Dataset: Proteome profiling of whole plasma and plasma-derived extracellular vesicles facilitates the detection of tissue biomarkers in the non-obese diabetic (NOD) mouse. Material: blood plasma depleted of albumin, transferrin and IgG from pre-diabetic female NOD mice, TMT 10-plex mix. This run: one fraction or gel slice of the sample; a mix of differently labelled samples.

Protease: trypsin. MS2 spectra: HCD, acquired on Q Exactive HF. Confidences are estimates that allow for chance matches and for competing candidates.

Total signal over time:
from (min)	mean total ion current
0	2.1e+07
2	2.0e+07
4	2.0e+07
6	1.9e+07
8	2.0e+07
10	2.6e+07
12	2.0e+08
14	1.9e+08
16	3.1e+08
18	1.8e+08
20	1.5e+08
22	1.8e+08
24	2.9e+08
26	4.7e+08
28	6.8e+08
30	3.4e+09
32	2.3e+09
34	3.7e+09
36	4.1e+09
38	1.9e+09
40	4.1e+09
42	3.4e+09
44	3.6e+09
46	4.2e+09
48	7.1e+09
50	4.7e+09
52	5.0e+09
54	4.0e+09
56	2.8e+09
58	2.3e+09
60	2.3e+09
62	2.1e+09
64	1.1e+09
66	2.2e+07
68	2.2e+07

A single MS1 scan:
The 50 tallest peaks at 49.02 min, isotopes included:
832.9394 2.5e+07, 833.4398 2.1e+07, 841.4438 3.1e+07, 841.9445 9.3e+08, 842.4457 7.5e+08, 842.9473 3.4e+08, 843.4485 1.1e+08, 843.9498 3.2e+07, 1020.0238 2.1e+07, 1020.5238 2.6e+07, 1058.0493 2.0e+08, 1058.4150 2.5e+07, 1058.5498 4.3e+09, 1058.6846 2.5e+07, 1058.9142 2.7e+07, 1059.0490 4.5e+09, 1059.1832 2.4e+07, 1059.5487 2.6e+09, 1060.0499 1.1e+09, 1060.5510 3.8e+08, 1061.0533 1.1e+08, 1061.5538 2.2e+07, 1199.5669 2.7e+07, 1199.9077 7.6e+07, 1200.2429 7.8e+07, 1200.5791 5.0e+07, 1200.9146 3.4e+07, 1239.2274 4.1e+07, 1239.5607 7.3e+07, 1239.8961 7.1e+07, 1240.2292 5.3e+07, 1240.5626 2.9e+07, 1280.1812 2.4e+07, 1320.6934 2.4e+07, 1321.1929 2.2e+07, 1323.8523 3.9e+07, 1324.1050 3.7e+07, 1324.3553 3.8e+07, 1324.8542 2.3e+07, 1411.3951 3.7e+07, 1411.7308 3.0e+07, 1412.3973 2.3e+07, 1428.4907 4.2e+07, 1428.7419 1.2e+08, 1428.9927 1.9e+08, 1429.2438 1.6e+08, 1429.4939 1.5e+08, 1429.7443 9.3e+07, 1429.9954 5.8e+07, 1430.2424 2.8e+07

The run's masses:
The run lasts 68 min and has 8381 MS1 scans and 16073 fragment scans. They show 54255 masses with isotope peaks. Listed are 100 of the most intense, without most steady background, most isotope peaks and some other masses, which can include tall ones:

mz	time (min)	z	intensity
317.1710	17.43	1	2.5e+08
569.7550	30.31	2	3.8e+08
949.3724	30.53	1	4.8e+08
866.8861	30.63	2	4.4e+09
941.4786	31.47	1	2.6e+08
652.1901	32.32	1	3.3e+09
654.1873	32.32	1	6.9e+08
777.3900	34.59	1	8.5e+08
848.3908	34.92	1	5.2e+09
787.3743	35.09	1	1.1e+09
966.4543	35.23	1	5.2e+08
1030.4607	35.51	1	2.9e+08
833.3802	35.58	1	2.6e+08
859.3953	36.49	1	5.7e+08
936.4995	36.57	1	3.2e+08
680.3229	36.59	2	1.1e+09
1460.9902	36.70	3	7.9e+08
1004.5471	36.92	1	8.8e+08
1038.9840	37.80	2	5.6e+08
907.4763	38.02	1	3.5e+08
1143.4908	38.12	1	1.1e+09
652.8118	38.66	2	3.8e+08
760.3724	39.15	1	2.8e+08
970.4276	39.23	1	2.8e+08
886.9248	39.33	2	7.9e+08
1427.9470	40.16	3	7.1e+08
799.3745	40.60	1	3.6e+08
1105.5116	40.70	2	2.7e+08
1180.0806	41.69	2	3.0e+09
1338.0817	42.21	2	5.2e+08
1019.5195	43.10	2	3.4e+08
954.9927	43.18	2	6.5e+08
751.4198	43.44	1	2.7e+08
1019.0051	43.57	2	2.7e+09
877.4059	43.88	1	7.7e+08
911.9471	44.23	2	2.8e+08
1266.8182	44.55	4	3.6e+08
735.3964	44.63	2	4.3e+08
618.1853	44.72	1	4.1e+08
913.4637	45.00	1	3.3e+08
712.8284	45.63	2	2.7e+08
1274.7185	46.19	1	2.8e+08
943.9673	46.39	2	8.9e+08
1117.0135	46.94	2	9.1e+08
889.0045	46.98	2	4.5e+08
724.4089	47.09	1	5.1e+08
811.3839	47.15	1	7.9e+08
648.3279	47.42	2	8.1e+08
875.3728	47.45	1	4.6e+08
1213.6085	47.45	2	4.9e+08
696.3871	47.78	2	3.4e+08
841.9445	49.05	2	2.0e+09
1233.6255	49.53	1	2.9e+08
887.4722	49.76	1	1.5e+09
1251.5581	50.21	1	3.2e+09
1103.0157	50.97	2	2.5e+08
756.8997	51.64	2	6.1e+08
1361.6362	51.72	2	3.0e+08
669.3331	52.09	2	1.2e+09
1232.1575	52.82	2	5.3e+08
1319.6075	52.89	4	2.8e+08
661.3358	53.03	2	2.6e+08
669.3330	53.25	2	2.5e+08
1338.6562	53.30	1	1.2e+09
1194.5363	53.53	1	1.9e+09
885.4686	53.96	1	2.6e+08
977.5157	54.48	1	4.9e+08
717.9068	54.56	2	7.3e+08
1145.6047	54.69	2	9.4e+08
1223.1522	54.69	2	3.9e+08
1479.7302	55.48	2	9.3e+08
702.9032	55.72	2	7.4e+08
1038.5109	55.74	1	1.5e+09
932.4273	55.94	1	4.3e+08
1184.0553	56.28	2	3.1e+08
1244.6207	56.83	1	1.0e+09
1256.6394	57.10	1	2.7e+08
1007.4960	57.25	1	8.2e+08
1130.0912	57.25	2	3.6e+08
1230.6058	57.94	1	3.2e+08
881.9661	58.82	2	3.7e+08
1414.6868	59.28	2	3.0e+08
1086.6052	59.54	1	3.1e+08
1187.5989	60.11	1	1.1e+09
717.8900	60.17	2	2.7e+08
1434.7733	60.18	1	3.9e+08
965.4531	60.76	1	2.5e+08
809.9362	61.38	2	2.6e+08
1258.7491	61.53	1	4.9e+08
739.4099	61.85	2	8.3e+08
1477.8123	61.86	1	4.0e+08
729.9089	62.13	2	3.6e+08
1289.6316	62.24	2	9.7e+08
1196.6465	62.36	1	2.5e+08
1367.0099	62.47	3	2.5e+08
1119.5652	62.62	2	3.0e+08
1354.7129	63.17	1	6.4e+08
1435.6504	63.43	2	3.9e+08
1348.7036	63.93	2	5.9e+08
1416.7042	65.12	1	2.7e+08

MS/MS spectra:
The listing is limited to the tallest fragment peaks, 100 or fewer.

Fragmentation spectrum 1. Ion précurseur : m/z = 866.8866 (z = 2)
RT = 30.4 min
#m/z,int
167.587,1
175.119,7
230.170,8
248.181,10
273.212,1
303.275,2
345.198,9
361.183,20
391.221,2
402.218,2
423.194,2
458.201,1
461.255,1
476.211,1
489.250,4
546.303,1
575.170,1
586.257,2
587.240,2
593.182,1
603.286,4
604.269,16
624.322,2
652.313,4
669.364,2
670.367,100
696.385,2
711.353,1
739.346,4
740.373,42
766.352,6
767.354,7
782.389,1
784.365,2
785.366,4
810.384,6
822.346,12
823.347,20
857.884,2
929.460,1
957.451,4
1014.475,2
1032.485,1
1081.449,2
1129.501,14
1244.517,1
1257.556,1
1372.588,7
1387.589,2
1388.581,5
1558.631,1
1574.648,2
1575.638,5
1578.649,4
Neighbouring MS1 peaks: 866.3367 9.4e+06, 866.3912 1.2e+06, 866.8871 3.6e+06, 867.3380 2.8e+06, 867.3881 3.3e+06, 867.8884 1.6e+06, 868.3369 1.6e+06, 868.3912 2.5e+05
Match: [TMT6plex]-DGSYSAFGDQN[Deamidated]GER - very high
Annotation:
175.119	y1 +R
361.183	y3 +GE
476.211	y4 +N[Deamidated]
604.269	y5 +Q
1081.449	y10
1244.517	y11 +Y
1388.581	y13 +GS
345.198	b1 +[TMT6plex]-D
402.218	b2 +G
489.250	b3 +S
652.313	b4 +Y
739.346	b5 +S
810.384	b6 +A
957.451	b7 +F
1014.475	b8 +G
1129.501	b9 +D
1257.556	b10 +Q
1372.588	b11 +N[Deamidated]
458.201	y4-H2O
586.257	y5-H2O
587.240	y5-NH3
461.255	a3
624.322	a4
711.353	a5
782.389	a6
929.460	a7
857.884	precursor-H2O 2+
230.170	intact tag

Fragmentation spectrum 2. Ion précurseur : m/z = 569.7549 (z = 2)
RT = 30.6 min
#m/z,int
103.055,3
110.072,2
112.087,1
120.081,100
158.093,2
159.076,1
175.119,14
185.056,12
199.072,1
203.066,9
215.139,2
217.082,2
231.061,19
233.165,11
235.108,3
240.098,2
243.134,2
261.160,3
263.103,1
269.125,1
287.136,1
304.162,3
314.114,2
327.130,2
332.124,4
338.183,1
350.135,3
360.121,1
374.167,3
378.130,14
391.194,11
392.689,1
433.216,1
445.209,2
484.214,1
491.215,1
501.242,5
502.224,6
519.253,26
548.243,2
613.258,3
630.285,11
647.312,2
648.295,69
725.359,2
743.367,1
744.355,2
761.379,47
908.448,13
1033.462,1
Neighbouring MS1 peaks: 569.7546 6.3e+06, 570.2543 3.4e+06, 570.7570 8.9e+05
Match: DDFLEQSER - very high
Annotation:
175.119	y1 +R
304.162	y2 +E
391.194	y3 +S
519.253	y4 +Q
648.295	y5 +E
761.379	y6 +L
908.448	y7 +F
231.061	b2 +DD
378.130	b3 +F
491.215	b4 +L
158.093	y1-NH3
287.136	y2-NH3
374.167	y3-NH3
501.242	y4-H2O
502.224	y4-NH3
630.285	y5-H2O
743.367	y6-H2O
744.355	y6-NH3
360.121	b3-H2O
203.066	a2
350.135	a3
199.072	internal SE-H2O
215.139	internal LE-CO
217.082	internal SE
233.165	internal FL-CO
235.108	internal DF-CO
243.134	internal LE
261.160	internal FL
263.103	internal DF
112.087	imm. R-NH3
120.081	imm. F

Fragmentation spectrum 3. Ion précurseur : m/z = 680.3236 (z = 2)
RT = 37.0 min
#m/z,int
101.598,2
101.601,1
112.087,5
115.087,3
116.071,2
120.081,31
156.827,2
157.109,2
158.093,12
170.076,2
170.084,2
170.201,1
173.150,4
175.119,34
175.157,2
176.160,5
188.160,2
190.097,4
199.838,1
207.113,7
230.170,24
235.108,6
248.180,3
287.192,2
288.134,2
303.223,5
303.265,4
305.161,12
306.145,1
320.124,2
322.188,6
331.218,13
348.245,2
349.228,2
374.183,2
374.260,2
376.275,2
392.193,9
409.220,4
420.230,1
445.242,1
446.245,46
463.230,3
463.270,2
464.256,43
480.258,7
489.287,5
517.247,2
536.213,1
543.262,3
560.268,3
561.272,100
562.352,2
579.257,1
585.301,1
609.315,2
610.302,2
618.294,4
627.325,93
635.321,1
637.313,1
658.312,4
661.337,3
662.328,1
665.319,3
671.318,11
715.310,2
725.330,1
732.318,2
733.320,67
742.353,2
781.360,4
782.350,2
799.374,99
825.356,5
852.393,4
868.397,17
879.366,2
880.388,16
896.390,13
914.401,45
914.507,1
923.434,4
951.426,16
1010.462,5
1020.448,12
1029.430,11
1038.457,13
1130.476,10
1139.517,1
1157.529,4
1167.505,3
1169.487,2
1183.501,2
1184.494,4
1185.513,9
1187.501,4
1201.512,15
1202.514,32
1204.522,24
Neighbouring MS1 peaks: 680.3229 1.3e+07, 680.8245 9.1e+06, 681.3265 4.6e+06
Match: [TMT6plex]-TDN[Deamidated]GDFASFR - very high
Annotation:
175.119	y1 +R
322.188	y2 +F
409.220	y3 +S
480.258	y4 +A
627.325	y5 +F
742.353	y6 +D
799.374	y7 +G
914.401	y8 +N[Deamidated]
1029.430	y9 +D
331.218	b1 +[TMT6plex]-T
446.245	b2 +D
561.272	b3 +N[Deamidated]
618.294	b4 +G
733.320	b5 +D
880.388	b6 +F
951.426	b7 +A
1038.457	b8 +S
157.109	y1-H2O
158.093	y1-NH3
305.161	y2-NH3
392.193	y3-NH3
463.230	y4-NH3
609.315	y5-H2O
610.302	y5-NH3
725.330	y6-NH3
781.360	y7-H2O
782.350	y7-NH3
896.390	y8-H2O
543.262	b3-H2O
715.310	b5-H2O
1020.448	b8-H2O
303.223	a1
852.393	a6
923.434	a7
1010.462	a8
671.318	precursor-H2O 2+
207.113	internal SF-CO
235.108	internal SF
288.134	internal FAS-H2O
306.145	internal FAS
320.124	internal GDF
112.087	imm. R-NH3
120.081	imm. F
230.170	intact tag

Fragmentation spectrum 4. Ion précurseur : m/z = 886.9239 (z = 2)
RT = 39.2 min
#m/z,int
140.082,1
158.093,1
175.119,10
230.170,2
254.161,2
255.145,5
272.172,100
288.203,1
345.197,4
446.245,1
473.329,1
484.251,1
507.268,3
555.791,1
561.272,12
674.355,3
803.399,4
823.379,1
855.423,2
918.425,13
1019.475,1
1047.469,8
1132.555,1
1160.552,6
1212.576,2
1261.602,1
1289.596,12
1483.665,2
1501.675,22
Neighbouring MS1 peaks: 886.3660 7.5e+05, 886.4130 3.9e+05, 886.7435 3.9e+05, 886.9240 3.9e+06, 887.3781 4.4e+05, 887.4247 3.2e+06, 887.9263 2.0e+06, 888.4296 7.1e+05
Match: [TMT6plex]-DTDLEDELEPDPR - very high
Annotation:
175.119	y1 +R
272.172	y2 +P
484.251	y4 +PD
855.423	y7 +ELE
1212.576	y10 +LED
345.197	b1 +[TMT6plex]-D
446.245	b2 +T
561.272	b3 +D
674.355	b4 +L
803.399	b5 +E
918.425	b6 +D
1047.469	b7 +E
1160.552	b8 +L
1289.596	b9 +E
1501.675	b11 +PD
158.093	y1-NH3
254.161	y2-H2O
255.145	y2-NH3
1483.665	b11-H2O
1019.475	a7
1132.555	a8
1261.602	a9
230.170	intact tag

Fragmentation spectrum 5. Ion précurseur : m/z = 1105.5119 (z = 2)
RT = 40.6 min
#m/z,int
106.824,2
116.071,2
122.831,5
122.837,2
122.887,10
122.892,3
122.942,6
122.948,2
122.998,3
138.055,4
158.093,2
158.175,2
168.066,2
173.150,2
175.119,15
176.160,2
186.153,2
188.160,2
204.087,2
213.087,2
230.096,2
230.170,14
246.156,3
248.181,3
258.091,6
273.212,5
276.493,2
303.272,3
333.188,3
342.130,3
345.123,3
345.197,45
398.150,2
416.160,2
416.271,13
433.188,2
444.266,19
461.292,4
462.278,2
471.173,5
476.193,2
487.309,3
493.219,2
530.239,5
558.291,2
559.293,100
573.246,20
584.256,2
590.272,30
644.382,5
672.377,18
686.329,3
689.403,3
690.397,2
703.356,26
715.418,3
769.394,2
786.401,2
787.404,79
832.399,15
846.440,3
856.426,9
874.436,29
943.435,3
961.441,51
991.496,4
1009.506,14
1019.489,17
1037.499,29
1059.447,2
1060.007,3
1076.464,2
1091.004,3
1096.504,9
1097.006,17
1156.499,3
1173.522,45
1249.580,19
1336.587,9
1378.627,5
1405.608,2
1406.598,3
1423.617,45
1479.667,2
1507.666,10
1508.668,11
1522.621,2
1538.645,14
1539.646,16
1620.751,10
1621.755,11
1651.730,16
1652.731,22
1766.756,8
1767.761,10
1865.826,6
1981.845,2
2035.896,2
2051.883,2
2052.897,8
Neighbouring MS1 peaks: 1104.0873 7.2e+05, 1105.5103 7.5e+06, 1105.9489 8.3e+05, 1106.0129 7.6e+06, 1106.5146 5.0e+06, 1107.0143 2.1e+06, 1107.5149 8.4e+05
Match: [TMT6plex]-DVDIDSYPDEELPC[Carbamidomethyl]SAR - very high
Annotation:
175.119	y1 +R
246.156	y2 +A
333.188	y3 +S
493.219	y4 +C[Carbamidomethyl]
590.272	y5 +P
703.356	y6 +L
832.399	y7 +E
961.441	y8 +E
1076.464	y9 +D
1173.522	y10 +P
1336.587	y11 +Y
1423.617	y12 +S
1538.645	y13 +D
1651.730	y14 +I
1766.756	y15 +D
1865.826	y16 +V
345.197	b1 +[TMT6plex]-D
444.266	b2 +V
559.293	b3 +D
672.377	b4 +I
787.404	b5 +D
874.436	b6 +S
1037.499	b7 +Y
1249.580	b9 +PD
1378.627	b10 +E
1507.666	b11 +E
1620.751	b12 +L
2035.896	b16
158.093	y1-NH3
476.193	y4-NH3
573.246	y5-NH3
686.329	y6-NH3
943.435	y8-H2O
1059.447	y9-NH3
1156.499	y10-NH3
1405.608	y12-H2O
1406.598	y12-NH3
769.394	b5-H2O
856.426	b6-H2O
1019.489	b7-H2O
416.271	a2
644.382	a4
846.440	a6
1009.506	a7
1479.667	a11
1096.504	precursor-H2O 2+
1097.006	precursor-NH3 2+
213.087	internal PD
230.096	internal PC[Carbamidomethyl]-CO
258.091	internal PC[Carbamidomethyl]
342.130	internal PDE
345.123	internal PC[Carbamidomethyl]S
416.160	internal PC[Carbamidomethyl]SA
471.173	internal PDEE
584.256	internal PDEEL
230.170	intact tag
1508.668	b11 M+1
1539.646	y13 M+1
1621.755	b12 M+1
1652.731	y14 M+1
1767.761	y15 M+1

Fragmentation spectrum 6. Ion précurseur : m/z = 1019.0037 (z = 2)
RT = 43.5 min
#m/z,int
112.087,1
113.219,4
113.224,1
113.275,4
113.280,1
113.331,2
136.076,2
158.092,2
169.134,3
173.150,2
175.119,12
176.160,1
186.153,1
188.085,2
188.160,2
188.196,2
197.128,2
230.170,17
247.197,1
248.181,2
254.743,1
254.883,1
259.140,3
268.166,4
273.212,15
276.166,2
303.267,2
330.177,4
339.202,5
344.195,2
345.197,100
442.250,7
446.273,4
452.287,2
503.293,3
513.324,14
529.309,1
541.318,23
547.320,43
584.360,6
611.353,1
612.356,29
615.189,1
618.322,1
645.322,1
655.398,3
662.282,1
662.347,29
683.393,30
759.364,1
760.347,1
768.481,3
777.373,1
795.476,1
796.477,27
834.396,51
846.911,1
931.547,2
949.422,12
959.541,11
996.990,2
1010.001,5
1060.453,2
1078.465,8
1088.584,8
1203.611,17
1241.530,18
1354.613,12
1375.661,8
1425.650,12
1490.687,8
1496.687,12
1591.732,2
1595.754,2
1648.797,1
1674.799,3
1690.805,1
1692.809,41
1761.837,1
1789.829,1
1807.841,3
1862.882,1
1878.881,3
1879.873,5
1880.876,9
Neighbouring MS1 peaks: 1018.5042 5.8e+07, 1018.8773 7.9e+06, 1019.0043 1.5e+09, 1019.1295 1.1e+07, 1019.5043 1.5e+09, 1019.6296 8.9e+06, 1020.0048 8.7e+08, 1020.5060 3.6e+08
Match: [TMT6plex]-DPVAALYEDGDDTVATR - very high
Annotation:
175.119	y1 +R
276.166	y2 +T
446.273	y4 +VA
547.320	y5 +T
662.347	y6 +D
777.373	y7 +D
834.396	y8 +G
949.422	y9 +D
1078.465	y10 +E
1241.530	y11 +Y
1354.613	y12 +L
1425.650	y13 +A
1496.687	y14 +A
1595.754	y15 +V
1692.809	y16 +P
846.911	y16 2+
345.197	b1 +[TMT6plex]-D
442.250	b2 +P
541.318	b3 +V
612.356	b4 +A
683.393	b5 +A
796.477	b6 +L
959.541	b7 +Y
1088.584	b8 +E
1203.611	b9 +D
1375.661	b11 +GD
1490.687	b12 +D
1591.732	b13 +T
1690.805	b14 +V
1761.837	b15 +A
1862.882	b16 +T
158.092	y1-NH3
259.140	y2-NH3
330.177	y3-NH3
529.309	y5-H2O
645.322	y6-NH3
759.364	y7-H2O
760.347	y7-NH3
1060.453	y10-H2O
1674.799	y16-H2O
513.324	a3
584.360	a4
655.398	a5
768.481	a6
931.547	a7
1010.001	precursor-H2O 2+
169.134	internal PV-CO
197.128	internal PV
268.166	internal PVA
339.202	internal PVAA
452.287	internal PVAAL
112.087	imm. R-NH3
136.076	imm. Y
230.170	intact tag

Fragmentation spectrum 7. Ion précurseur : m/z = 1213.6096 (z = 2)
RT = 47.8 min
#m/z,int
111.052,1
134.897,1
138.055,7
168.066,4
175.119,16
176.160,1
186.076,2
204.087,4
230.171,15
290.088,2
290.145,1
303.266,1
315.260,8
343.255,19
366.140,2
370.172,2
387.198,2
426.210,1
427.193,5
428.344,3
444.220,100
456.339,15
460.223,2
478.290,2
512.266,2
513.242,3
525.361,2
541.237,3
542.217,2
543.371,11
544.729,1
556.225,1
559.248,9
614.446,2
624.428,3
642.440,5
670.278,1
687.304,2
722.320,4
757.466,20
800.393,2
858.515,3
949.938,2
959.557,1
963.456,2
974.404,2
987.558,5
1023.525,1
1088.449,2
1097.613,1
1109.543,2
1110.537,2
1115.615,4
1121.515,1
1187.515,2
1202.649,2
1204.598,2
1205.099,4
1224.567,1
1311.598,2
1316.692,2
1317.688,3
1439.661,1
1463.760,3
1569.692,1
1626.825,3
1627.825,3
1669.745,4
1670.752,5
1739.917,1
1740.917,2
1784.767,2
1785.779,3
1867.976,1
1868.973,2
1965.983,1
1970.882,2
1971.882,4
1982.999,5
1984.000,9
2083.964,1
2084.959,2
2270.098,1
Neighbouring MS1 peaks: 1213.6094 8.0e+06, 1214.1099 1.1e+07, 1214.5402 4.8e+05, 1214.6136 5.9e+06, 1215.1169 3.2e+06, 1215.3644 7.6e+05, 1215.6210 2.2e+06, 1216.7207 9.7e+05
Match: [TMT6plex]-LISVDTEQSNFYLQN[Deamidated]GPDR - very high
Annotation:
175.119	y1 +R
290.145	y2 +D
387.198	y3 +P
444.220	y4 +G
559.248	y5 +N[Deamidated]
687.304	y6 +Q
800.393	y7 +L
963.456	y8 +Y
1224.567	y10 +NF
1311.598	y11 +S
1439.661	y12 +Q
1669.745	y14 +TE
1784.767	y15 +D
1970.882	y17 +SV
2083.964	y18 +I
343.255	b1 +[TMT6plex]-L
456.339	b2 +I
543.371	b3 +S
642.440	b4 +V
757.466	b5 +D
858.515	b6 +T
987.558	b7 +E
1115.615	b8 +Q
1202.649	b9 +S
1316.692	b10 +N
1463.760	b11 +F
1626.825	b12 +Y
1739.917	b13 +L
1867.976	b14 +Q
1982.999	b15 +N[Deamidated]
370.172	y3-NH3
426.210	y4-H2O
427.193	y4-NH3
541.237	y5-H2O
542.217	y5-NH3
670.278	y6-NH3
525.361	b3-H2O
624.428	b4-H2O
1097.613	b8-H2O
1965.983	b15-NH3
315.260	a1
428.344	a2
614.446	a4
959.557	a7
1204.598	precursor-H2O 2+
1205.099	precursor-NH3 2+
230.171	intact tag
1317.688	b10 M+1
1627.825	b12 M+1
1670.752	y14 M+1
1740.917	b13 M+1
1785.779	y15 M+1
1868.973	b14 M+1
1971.882	y17 M+1
1984.000	b15 M+1
2084.959	y18 M+1

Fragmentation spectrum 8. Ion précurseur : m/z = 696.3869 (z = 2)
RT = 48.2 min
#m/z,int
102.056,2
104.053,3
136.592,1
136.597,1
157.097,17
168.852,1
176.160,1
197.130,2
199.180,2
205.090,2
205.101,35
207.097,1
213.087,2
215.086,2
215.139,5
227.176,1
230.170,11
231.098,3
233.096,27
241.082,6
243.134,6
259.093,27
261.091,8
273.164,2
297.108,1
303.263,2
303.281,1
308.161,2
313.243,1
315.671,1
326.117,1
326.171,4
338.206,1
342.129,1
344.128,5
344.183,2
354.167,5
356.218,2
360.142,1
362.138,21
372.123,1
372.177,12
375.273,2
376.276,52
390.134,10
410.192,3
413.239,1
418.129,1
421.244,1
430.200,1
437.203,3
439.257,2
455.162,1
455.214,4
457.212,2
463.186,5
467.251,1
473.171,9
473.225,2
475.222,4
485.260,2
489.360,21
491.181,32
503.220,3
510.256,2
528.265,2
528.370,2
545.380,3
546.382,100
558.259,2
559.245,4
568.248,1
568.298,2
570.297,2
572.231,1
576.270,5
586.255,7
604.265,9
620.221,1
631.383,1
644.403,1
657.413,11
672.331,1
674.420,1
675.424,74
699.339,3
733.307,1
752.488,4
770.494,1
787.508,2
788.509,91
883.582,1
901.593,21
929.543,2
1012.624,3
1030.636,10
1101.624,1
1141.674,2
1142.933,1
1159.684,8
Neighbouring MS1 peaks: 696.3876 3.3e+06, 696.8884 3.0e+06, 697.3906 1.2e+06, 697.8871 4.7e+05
Match: TMEEILEGLK[TMT6plex] - very high
Annotation:
376.276	y1 +K[TMT6plex]
489.360	y2 +L
546.382	y3 +G
675.424	y4 +E
788.509	y5 +L
901.593	y6 +I
1030.636	y7 +E
1159.684	y8 +E
233.096	b2 +TM
362.138	b3 +E
491.181	b4 +E
604.265	b5 +I
528.370	y3-H2O
657.413	y4-H2O
770.494	y5-H2O
883.582	y6-H2O
1012.624	y7-H2O
1141.674	y8-H2O
215.086	b2-H2O
344.128	b3-H2O
473.171	b4-H2O
586.255	b5-H2O
699.339	b6-H2O
205.101	a2
463.186	a4
576.270	a5
199.180	internal IL-CO
215.139	internal EI-CO
227.176	internal IL
231.098	internal EE-CO
241.082	internal EE-H2O
243.134	internal EI
259.093	internal EE
261.091	internal ME
338.206	internal EIL-H2O
354.167	internal EEI-H2O
356.218	internal EIL
372.123	internal MEE-H2O
372.177	internal EEI
390.134	internal MEE
413.239	internal ILEG
485.260	internal EEIL
503.220	internal MEEI
102.056	imm. E
104.053	imm. M
230.170	intact tag

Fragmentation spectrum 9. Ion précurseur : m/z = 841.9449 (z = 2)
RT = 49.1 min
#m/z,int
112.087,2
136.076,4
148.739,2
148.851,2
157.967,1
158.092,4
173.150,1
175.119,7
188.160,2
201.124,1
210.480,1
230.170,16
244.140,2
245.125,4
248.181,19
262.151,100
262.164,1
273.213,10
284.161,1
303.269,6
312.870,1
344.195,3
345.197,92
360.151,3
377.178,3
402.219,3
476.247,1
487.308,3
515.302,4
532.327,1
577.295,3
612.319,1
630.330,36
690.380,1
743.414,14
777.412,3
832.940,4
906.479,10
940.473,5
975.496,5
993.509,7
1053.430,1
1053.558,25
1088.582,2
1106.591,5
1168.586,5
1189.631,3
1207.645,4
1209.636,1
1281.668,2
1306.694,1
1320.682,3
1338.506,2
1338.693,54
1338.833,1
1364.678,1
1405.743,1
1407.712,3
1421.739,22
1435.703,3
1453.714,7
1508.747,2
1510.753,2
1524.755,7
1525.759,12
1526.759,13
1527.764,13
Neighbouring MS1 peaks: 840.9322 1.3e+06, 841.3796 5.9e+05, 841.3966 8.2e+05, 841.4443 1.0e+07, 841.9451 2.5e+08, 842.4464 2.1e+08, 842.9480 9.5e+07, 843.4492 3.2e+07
Match: [TMT6plex]-N[Deamidated]GIDIYSLTVDSR - very high
Annotation:
175.119	y1 +R
262.151	y2 +S
377.178	y3 +D
476.247	y4 +V
577.295	y5 +T
690.380	y6 +L
777.412	y7 +S
940.473	y8 +Y
1053.558	y9 +I
1168.586	y10 +D
1281.668	y11 +I
1338.693	y12 +G
345.197	b1 +[TMT6plex]-N[Deamidated]
402.219	b2 +G
515.302	b3 +I
630.330	b4 +D
743.414	b5 +I
906.479	b6 +Y
993.509	b7 +S
1106.591	b8 +L
1207.645	b9 +T
1421.739	b11 +VD
158.092	y1-NH3
244.140	y2-H2O
245.125	y2-NH3
360.151	y3-NH3
1320.682	y12-H2O
612.319	b4-H2O
975.496	b7-H2O
1088.582	b8-H2O
1189.631	b9-H2O
487.308	a3
832.940	precursor-H2O 2+
201.124	internal SL
112.087	imm. R-NH3
136.076	imm. Y
230.170	intact tag

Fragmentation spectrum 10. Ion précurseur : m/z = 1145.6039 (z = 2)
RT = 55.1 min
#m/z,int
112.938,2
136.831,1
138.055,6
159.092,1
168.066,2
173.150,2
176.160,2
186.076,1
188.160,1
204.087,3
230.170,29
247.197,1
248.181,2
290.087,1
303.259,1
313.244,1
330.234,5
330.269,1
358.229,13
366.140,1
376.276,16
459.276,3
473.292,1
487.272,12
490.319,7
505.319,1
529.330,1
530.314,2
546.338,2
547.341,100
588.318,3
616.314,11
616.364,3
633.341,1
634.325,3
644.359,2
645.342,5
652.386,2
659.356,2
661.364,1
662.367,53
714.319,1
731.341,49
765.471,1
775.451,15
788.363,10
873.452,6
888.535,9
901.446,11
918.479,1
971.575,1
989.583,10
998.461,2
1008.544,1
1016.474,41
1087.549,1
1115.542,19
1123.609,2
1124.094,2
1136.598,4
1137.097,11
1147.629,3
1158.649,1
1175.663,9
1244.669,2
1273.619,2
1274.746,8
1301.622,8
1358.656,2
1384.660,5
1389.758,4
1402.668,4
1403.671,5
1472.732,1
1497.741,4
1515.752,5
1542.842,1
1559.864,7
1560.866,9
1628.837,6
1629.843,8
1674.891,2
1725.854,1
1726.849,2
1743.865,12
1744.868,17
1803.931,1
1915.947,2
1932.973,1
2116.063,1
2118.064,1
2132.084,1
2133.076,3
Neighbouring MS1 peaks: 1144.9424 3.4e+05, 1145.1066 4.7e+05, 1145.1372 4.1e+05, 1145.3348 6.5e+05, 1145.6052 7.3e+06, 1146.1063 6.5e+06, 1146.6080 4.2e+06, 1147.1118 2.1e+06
Match: [TMT6plex]-QEEDGIDVWTLLN[Deamidated]GNK[TMT6plex] - very high
Annotation:
376.276	y1 +K[TMT6plex]
490.319	y2 +N
547.341	y3 +G
662.367	y4 +N[Deamidated]
775.451	y5 +L
888.535	y6 +L
989.583	y7 +T
1175.663	y8 +W
1389.758	y10 +DV
1559.864	y12 +GI
1674.891	y13 +D
1803.931	y14 +E
1932.973	y15 +E
358.229	b1 +[TMT6plex]-Q
487.272	b2 +E
616.314	b3 +E
731.341	b4 +D
788.363	b5 +G
901.446	b6 +I
1016.474	b7 +D
1115.542	b8 +V
1301.622	b9 +W
1402.668	b10 +T
1515.752	b11 +L
1628.837	b12 +L
1743.865	b13 +N[Deamidated]
473.292	y2-NH3
529.330	y3-H2O
530.314	y3-NH3
644.359	y4-H2O
645.342	y4-NH3
971.575	y7-H2O
1542.842	y12-NH3
1915.947	y15-NH3
714.319	b4-NH3
998.461	b7-H2O
1384.660	b10-H2O
1497.741	b11-H2O
1725.854	b13-H2O
1726.849	b13-NH3
330.234	a1
459.276	a2
588.318	a3
873.452	a6
1087.549	a8
1273.619	a9
1136.598	precursor-H2O 2+
1137.097	precursor-NH3 2+
159.092	imm. W
230.170	intact tag
1403.671	b10 M+1
1560.866	y12 M+1
1629.843	b12 M+1
1744.868	b13 M+1

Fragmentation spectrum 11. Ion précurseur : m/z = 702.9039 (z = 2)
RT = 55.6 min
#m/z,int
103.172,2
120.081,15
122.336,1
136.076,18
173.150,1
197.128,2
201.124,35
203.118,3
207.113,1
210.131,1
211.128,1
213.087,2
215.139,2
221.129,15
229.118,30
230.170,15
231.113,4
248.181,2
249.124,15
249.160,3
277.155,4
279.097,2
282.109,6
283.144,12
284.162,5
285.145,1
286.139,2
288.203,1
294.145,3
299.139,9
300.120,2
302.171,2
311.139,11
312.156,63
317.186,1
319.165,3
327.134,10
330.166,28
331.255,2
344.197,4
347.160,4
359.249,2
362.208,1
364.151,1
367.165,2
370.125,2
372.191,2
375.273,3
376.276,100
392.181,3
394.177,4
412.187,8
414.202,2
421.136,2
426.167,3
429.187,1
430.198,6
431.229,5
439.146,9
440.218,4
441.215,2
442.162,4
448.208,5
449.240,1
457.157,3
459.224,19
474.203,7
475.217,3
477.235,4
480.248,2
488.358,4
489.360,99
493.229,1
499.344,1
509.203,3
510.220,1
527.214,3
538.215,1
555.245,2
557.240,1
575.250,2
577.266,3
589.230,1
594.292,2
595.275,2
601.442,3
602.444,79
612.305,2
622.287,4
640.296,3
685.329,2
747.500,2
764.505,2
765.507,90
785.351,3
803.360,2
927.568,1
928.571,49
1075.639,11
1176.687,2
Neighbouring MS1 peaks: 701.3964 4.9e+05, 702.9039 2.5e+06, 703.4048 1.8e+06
Match: DLTFYYLIK[TMT6plex] - very high
Annotation:
376.276	y1 +K[TMT6plex]
489.360	y2 +I
602.444	y3 +L
765.507	y4 +Y
928.571	y5 +Y
1075.639	y6 +F
1176.687	y7 +T
229.118	b2 +DL
330.166	b3 +T
477.235	b4 +F
640.296	b5 +Y
803.360	b6 +Y
359.249	y1-NH3
747.500	y4-H2O
312.156	b3-H2O
459.224	b4-H2O
622.287	b5-H2O
785.351	b6-H2O
201.124	a2
302.171	a3
449.240	a4
612.305	a5
197.128	internal LT-H2O
215.139	internal LT
221.129	internal TF-CO
231.113	internal TF-H2O
249.124	internal TF
249.160	internal YL-CO
277.155	internal YL
283.144	internal FY-CO
299.139	internal YY-CO
311.139	internal FY
327.134	internal YY
344.197	internal LTF-H2O
362.208	internal LTF
394.177	internal TFY-H2O
412.187	internal TFY
440.218	internal YYL
474.203	internal FYY
575.250	internal TFYY
120.081	imm. F
136.076	imm. Y
230.170	intact tag

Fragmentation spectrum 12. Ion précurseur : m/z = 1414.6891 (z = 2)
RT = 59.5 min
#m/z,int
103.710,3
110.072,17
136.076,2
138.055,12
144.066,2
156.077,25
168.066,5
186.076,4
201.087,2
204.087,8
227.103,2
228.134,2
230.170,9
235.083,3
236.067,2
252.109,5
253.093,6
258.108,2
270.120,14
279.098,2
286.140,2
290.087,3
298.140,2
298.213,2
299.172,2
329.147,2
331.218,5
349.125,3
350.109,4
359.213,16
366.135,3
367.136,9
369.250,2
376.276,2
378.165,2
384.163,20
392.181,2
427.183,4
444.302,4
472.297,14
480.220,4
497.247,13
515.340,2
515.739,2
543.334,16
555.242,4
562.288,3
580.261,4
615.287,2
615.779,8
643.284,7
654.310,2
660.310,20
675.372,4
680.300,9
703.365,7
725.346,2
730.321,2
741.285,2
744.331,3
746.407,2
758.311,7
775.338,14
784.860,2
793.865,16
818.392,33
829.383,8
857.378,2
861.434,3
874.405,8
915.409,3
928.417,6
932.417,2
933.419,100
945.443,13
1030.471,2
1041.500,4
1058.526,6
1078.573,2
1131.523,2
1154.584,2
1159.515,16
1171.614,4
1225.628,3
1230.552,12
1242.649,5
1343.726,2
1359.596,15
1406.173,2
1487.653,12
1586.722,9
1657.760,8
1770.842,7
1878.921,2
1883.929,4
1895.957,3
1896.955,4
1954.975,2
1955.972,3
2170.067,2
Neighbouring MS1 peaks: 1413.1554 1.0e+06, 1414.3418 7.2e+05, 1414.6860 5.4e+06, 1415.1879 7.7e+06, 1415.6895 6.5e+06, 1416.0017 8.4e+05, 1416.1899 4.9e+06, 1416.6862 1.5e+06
Match: [TMT6plex]-ELAC[Carbamidomethyl]DDPEAEQVALLAVDYLNNH - very high
Annotation:
156.077	y1 +H
270.120	y2 +N
384.163	y3 +N
497.247	y4 +L
660.310	y5 +Y
775.338	y6 +D
874.405	y7 +V
945.443	y8 +A
1058.526	y9 +L
1171.614	y10 +L
1242.649	y11 +A
1895.957	y17
359.213	b1 +[TMT6plex]-E
472.297	b2 +L
543.334	b3 +A
703.365	b4 +C[Carbamidomethyl]
818.392	b5 +D
933.419	b6 +D
1030.471	b7 +P
1159.515	b8 +E
1230.552	b9 +A
1359.596	b10 +E
1487.653	b11 +Q
1586.722	b12 +V
1657.760	b13 +A
1770.842	b14 +L
1883.929	b15 +L
1954.975	b16 +A
252.109	y2-H2O
253.093	y2-NH3
367.136	y3-NH3
480.220	y4-NH3
643.284	y5-NH3
758.311	y6-NH3
857.378	y7-NH3
928.417	y8-NH3
1041.500	y9-NH3
1154.584	y10-NH3
1225.628	y11-NH3
1878.921	y17-NH3
915.409	b6-H2O
331.218	a1
444.302	a2
515.340	a3
675.372	a4
1131.523	a8
1406.173	precursor-NH3 2+
201.087	internal EA
227.103	internal PE
228.134	internal QV
258.108	internal EQ
279.098	internal DY
286.140	internal AVD
298.140	internal PEA
298.213	internal ALL
299.172	internal QVA
329.147	internal AEQ
369.250	internal ALLA
378.165	internal VDY
392.181	internal DYL
427.183	internal PEAE
555.242	internal PEAEQ
654.310	internal PEAEQV
110.072	imm. H
136.076	imm. Y
230.170	intact tag
1896.955	y17 M+1
1955.972	b16 M+1

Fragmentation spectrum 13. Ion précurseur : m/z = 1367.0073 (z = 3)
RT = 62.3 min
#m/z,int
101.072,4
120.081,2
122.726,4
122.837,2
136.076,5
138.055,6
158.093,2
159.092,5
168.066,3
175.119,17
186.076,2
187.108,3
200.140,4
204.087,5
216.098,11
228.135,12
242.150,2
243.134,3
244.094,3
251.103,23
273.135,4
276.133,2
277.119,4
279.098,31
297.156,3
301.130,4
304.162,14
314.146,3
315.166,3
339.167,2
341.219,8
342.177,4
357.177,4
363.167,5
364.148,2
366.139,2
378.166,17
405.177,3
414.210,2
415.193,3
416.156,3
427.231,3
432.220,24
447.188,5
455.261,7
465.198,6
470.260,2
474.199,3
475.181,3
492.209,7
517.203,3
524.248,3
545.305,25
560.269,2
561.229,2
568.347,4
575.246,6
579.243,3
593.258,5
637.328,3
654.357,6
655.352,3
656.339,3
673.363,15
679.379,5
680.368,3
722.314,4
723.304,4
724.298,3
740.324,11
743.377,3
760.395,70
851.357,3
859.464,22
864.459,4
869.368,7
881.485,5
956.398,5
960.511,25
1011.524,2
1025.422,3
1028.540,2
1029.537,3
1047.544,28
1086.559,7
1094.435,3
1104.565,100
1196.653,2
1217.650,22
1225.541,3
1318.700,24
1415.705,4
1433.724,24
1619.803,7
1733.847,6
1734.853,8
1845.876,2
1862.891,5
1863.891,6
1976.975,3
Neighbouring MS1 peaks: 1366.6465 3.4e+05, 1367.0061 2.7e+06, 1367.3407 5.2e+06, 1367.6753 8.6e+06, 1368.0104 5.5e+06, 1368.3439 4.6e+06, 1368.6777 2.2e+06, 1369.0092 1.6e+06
Match: DYVSQFESSSLGQQLNLNLLENWDTLGSTVSQLQER - very high
Annotation:
175.119	y1 +R
304.162	y2 +E
432.220	y3 +Q
545.305	y4 +L
673.363	y5 +Q
760.395	y6 +S
859.464	y7 +V
960.511	y8 +T
1047.544	y9 +S
1104.565	y10 +G
1217.650	y11 +L
1318.700	y12 +T
1433.724	y13 +D
1619.803	y14 +W
1733.847	y15 +N
1862.891	y16 +E
279.098	b2 +DY
378.166	b3 +V
465.198	b4 +S
593.258	b5 +Q
740.324	b6 +F
869.368	b7 +E
956.398	b8 +S
158.093	y1-NH3
414.210	y3-H2O
415.193	y3-NH3
655.352	y5-H2O
656.339	y5-NH3
1029.537	y9-H2O
1086.559	y10-H2O
1415.705	y13-H2O
1845.876	y16-NH3
447.188	b4-H2O
575.246	b5-H2O
722.314	b6-H2O
723.304	b6-NH3
851.357	b7-H2O
1025.422	b9-H2O
1225.541	b11-H2O
251.103	a2
187.108	internal VS
200.140	internal LN-CO
216.098	internal SQ
228.135	internal LN
242.150	internal QL
243.134	internal LE
244.094	internal EN
273.135	internal NW-CO
276.133	internal QF
277.119	internal FE
297.156	internal VSQ-H2O
301.130	internal NW
314.146	internal GQQ
315.166	internal VSQ
339.167	internal LEN-H2O
341.219	internal LNL
342.177	internal NLN
357.177	internal LEN
363.167	internal SQF
364.148	internal FES
405.177	internal QFE
416.156	internal NWD
427.231	internal LGQQ
455.261	internal LNLN
470.260	internal NLLE
492.209	internal SQFE
517.203	internal NWDT
101.072	imm. Q
120.081	imm. F
136.076	imm. Y
159.092	imm. W
1734.853	y15 M+1
1863.891	y16 M+1

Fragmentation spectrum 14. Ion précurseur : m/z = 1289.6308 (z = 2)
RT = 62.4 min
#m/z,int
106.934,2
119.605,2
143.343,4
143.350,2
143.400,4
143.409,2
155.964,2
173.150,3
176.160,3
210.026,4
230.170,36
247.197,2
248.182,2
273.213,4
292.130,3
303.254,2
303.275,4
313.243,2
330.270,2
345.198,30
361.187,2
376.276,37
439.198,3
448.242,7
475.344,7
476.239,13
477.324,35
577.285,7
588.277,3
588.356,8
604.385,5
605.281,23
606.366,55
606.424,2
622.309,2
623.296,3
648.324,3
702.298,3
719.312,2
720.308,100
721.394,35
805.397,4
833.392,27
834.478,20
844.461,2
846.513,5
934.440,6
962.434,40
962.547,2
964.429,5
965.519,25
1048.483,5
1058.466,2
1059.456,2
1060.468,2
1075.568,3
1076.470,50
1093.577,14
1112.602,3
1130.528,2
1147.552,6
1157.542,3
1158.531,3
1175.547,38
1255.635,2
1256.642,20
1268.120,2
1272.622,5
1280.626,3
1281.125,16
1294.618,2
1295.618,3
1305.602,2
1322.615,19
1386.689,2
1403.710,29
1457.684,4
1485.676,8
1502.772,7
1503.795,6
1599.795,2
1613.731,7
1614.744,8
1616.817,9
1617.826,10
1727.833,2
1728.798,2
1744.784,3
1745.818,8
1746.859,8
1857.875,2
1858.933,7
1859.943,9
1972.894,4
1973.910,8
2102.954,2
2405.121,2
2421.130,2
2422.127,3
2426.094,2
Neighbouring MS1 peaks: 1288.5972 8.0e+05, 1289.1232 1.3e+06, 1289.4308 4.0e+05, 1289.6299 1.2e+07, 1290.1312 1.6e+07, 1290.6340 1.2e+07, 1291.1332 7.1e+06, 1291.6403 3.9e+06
Match: [TMT6plex]-DMEDLENVFYQMIDETK[TMT6plex] - very high
Annotation:
376.276	y1 +K[TMT6plex]
477.324	y2 +T
606.366	y3 +E
721.394	y4 +D
834.478	y5 +I
965.519	y6 +M
1093.577	y7 +Q
1256.642	y8 +Y
1403.710	y9 +F
1502.772	y10 +V
1616.817	y11 +N
1858.933	y13 +LE
345.198	b1 +[TMT6plex]-D
476.239	b2 +M
605.281	b3 +E
720.308	b4 +D
833.392	b5 +L
962.434	b6 +E
1076.470	b7 +N
1175.547	b8 +V
1322.615	b9 +F
1485.676	b10 +Y
1613.731	b11 +Q
1744.784	b12 +M
1857.875	b13 +I
1972.894	b14 +D
588.356	y3-H2O
1075.568	y7-H2O
1386.689	y9-NH3
1599.795	y11-NH3
702.298	b4-H2O
1058.466	b7-H2O
1059.456	b7-NH3
1157.542	b8-H2O
448.242	a2
577.285	a3
805.397	a5
934.440	a6
1048.483	a7
1147.552	a8
1294.618	a9
1457.684	a10
1280.626	precursor-H2O 2+
1281.125	precursor-NH3 2+
292.130	internal YQ
361.187	internal NVF
439.198	internal FYQ
230.170	intact tag
1060.468	b7-NH3 M+1
1295.618	a9 M+1
1614.744	b11 M+1
1617.826	y11 M+1
1859.943	y13 M+1
1973.910	b14 M+1

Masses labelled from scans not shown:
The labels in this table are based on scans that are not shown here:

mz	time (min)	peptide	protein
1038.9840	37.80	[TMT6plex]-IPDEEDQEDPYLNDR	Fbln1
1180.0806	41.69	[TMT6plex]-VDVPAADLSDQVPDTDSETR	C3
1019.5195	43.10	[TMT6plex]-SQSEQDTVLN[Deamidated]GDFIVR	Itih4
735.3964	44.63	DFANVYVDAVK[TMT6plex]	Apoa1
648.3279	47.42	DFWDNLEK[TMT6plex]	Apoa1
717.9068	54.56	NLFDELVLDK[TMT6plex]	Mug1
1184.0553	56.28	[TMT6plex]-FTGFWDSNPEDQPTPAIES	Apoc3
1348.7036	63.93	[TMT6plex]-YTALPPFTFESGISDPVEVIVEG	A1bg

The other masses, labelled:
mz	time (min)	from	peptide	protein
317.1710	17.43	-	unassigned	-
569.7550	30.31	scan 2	DDFLEQSER	Serpinf2
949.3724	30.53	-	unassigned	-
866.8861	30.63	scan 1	[TMT6plex]-DGSYSAFGDQN[Deamidated]GER	Mug1 (or a close relative)
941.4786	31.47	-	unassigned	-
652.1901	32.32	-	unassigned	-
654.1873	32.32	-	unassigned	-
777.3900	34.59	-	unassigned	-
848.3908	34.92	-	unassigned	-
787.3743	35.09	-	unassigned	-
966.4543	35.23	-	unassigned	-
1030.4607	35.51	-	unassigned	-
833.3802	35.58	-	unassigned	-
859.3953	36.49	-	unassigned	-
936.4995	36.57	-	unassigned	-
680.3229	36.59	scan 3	[TMT6plex]-TDN[Deamidated]GDFASFR	Hrg
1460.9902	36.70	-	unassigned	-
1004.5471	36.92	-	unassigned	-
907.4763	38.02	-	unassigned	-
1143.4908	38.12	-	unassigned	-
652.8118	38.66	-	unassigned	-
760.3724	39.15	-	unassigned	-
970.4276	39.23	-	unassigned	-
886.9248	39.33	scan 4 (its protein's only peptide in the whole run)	[TMT6plex]-DTDLEDELEPDPR	Proc (rests on one peptide)
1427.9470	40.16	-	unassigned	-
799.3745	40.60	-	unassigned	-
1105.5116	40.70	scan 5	[TMT6plex]-DVDIDSYPDEELPC[Carbamidomethyl]SAR	Thbs4
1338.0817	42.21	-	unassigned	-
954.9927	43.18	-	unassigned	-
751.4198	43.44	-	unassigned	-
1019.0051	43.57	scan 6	[TMT6plex]-DPVAALYEDGDDTVATR	Lcat
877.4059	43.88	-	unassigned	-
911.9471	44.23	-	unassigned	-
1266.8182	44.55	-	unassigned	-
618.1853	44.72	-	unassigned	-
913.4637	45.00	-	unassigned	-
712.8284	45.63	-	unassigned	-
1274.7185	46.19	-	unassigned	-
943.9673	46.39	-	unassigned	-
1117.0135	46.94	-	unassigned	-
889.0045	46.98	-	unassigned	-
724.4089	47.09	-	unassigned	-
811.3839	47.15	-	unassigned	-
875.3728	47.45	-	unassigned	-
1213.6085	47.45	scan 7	[TMT6plex]-LISVDTEQSNFYLQN[Deamidated]GPDR	Cp
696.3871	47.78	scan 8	TMEEILEGLK[TMT6plex]	Serpina3k
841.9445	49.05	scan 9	[TMT6plex]-N[Deamidated]GIDIYSLTVDSR	Itih4
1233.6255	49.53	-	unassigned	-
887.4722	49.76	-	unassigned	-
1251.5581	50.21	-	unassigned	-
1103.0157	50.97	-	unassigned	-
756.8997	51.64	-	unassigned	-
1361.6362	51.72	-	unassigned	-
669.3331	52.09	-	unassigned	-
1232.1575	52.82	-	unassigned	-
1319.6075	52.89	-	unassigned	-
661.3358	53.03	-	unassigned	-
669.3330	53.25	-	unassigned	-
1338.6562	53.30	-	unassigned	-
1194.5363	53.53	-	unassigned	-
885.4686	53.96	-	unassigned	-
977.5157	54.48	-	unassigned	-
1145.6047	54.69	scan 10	[TMT6plex]-QEEDGIDVWTLLN[Deamidated]GNK[TMT6plex]	Selenop
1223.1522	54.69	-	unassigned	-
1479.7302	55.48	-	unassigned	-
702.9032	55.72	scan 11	DLTFYYLIK[TMT6plex]	Pzp
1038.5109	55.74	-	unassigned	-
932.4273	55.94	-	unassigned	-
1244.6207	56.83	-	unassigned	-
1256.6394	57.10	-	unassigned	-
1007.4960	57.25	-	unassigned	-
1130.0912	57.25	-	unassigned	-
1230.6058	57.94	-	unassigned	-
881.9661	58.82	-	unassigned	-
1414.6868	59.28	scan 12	[TMT6plex]-ELAC[Carbamidomethyl]DDPEAEQVALLAVDYLNNH	Ahsg
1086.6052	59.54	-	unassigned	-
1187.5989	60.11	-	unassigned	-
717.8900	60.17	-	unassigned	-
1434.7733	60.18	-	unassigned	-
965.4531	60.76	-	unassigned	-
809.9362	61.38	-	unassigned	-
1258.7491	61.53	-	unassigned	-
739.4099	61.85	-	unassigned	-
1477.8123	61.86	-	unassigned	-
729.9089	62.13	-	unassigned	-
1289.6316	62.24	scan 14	[TMT6plex]-DMEDLENVFYQMIDETK[TMT6plex]	Cfb
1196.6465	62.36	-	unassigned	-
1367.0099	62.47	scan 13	DYVSQFESSSLGQQLNLNLLENWDTLGSTVSQLQER	Apoa1
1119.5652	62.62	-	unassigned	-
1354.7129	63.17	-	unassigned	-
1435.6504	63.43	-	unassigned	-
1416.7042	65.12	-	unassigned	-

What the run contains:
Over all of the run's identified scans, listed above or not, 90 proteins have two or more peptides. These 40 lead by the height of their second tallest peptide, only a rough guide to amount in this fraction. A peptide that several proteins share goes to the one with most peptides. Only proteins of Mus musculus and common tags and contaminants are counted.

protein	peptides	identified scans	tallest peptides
Complement C3 (C3, P01027)	42	95	4.5e+09 3.0e+09 1.1e+08
Murinoglobulin-1 (Mug1, P28665)	54	119	4.4e+09 7.3e+08 2.9e+08
Apolipoprotein A-I (Apoa1, Q00623)	20	89	8.1e+08 4.3e+08 2.5e+08
Inter alpha-trypsin inhibitor, heavy chain 4 (Itih4, A6X935)	6	26	2.0e+09 3.4e+08 2.2e+07
Alpha-1-antitrypsin 1-2 (Serpina1b, P22599)	23	148	3.4e+08 2.4e+08 1.6e+08
Serine protease inhibitor A3K (Serpina3k, P07759)	15	59	3.4e+08 2.0e+08 1.4e+08
Fibronectin (Fn1, P11276)	21	28	1.6e+08 1.4e+08 1.2e+07
Selenoprotein P (Selenop, P70274)	2	7	9.4e+08 1.4e+08
Pregnancy zone protein (Pzp, Q61838)	40	83	7.4e+08 1.3e+08 1.2e+08
Carboxylesterase 1C (Ces1c, P23953)	21	41	1.1e+08 1.1e+08 8.5e+07
Alpha-1B-glycoprotein (A1bg, Q19LI2)	13	20	5.9e+08 9.5e+07 4.8e+07
Coagulation factor X (F10, O88947)	7	13	1.2e+08 9.1e+07 2.2e+07
Ceruloplasmin (Cp, Q61147)	30	69	4.9e+08 9.0e+07 8.2e+07
Antithrombin-III (Serpinc1, P32261)	16	17	1.6e+08 6.3e+07 2.3e+07
Thrombospondin-4 (Thbs4, Q9Z1T2)	4	11	2.7e+08 6.0e+07 7.2e+06
Complement C4-B (C4b, P01029)	16	23	6.0e+07 5.5e+07 4.5e+07
Histidine-rich glycoprotein (Hrg, Q9ESB3)	2	8	1.1e+09 4.4e+07
Apolipoprotein C-III (Apoc3, P33622)	9	11	3.1e+08 4.3e+07 2.0e+07
Alpha-2-HS-glycoprotein (Ahsg, P29699)	6	9	3.0e+08 3.9e+07 3.8e+06
Carboxypeptidase N subunit 2 (Cpn2, Q9DBB9)	3	6	1.2e+08 3.7e+07 0
Alpha-1-antitrypsin 1-1 (Serpina1a, P07758)	4	18	3.7e+07 3.6e+07 3.3e+06
Retinol-binding protein 4 (Rbp4, Q00724)	10	11	6.1e+07 3.6e+07 2.3e+07
Thrombospondin-1 (Thbs1, P35441)	12	19	4.2e+07 3.5e+07 2.5e+07
Kininogen-1 (Kng1, O08677)	19	34	3.3e+07 3.1e+07 1.9e+07
Leukemia inhibitory factor receptor (Lifr, P42703)	7	12	3.1e+08 3.1e+07 3.0e+07
Prothrombin (F2, P19221)	7	13	7.8e+07 2.7e+07 1.4e+07
Vitamin D-binding protein (Gc, P21614)	16	22	1.8e+08 2.6e+07 2.3e+07
Apolipoprotein A-IV (Apoa4, P06728)	6	7	3.2e+07 2.5e+07 7.8e+06
Leucine-rich HEV glycoprotein (Lrg1, Q91XL1)	4	5	5.1e+07 2.2e+07 6.7e+06
Complement factor B (Cfb, P04186)	6	18	9.7e+08 2.1e+07 1.9e+07
Afamin (Afm, O89020)	7	13	1.0e+08 2.1e+07 3.5e+06
Hemopexin (Hpx, Q91X72)	6	6	2.2e+07 2.1e+07 1.5e+07
Apolipoprotein A-II (Apoa2, P09813)	5	5	2.3e+07 2.1e+07 9.1e+06
Fibrinogen gamma chain (Fgg, Q8VCM7)	6	7	4.1e+07 2.0e+07 9.5e+06
Fibrinogen beta chain (Fgb, Q8K0E8)	7	8	2.7e+07 1.9e+07 1.0e+07
Alpha-2-antiplasmin (Serpinf2, Q61247)	6	11	3.8e+08 1.8e+07 8.3e+06
Fibrinogen alpha chain (Fga, E9PV24)	5	7	2.1e+07 1.8e+07 4.1e+06
Phosphatidylinositol-glycan-specific phospholipase D (Gpld1, O70362)	10	12	2.5e+07 1.7e+07 1.6e+07
Fibulin-1 (Fbln1, Q08879)	5	10	5.6e+08 1.7e+07 7.2e+06
H-2 class I histocompatibility antigen, Q10 alpha chain (H2-Q10, P01898)	7	7	1.7e+07 1.6e+07 4.3e+06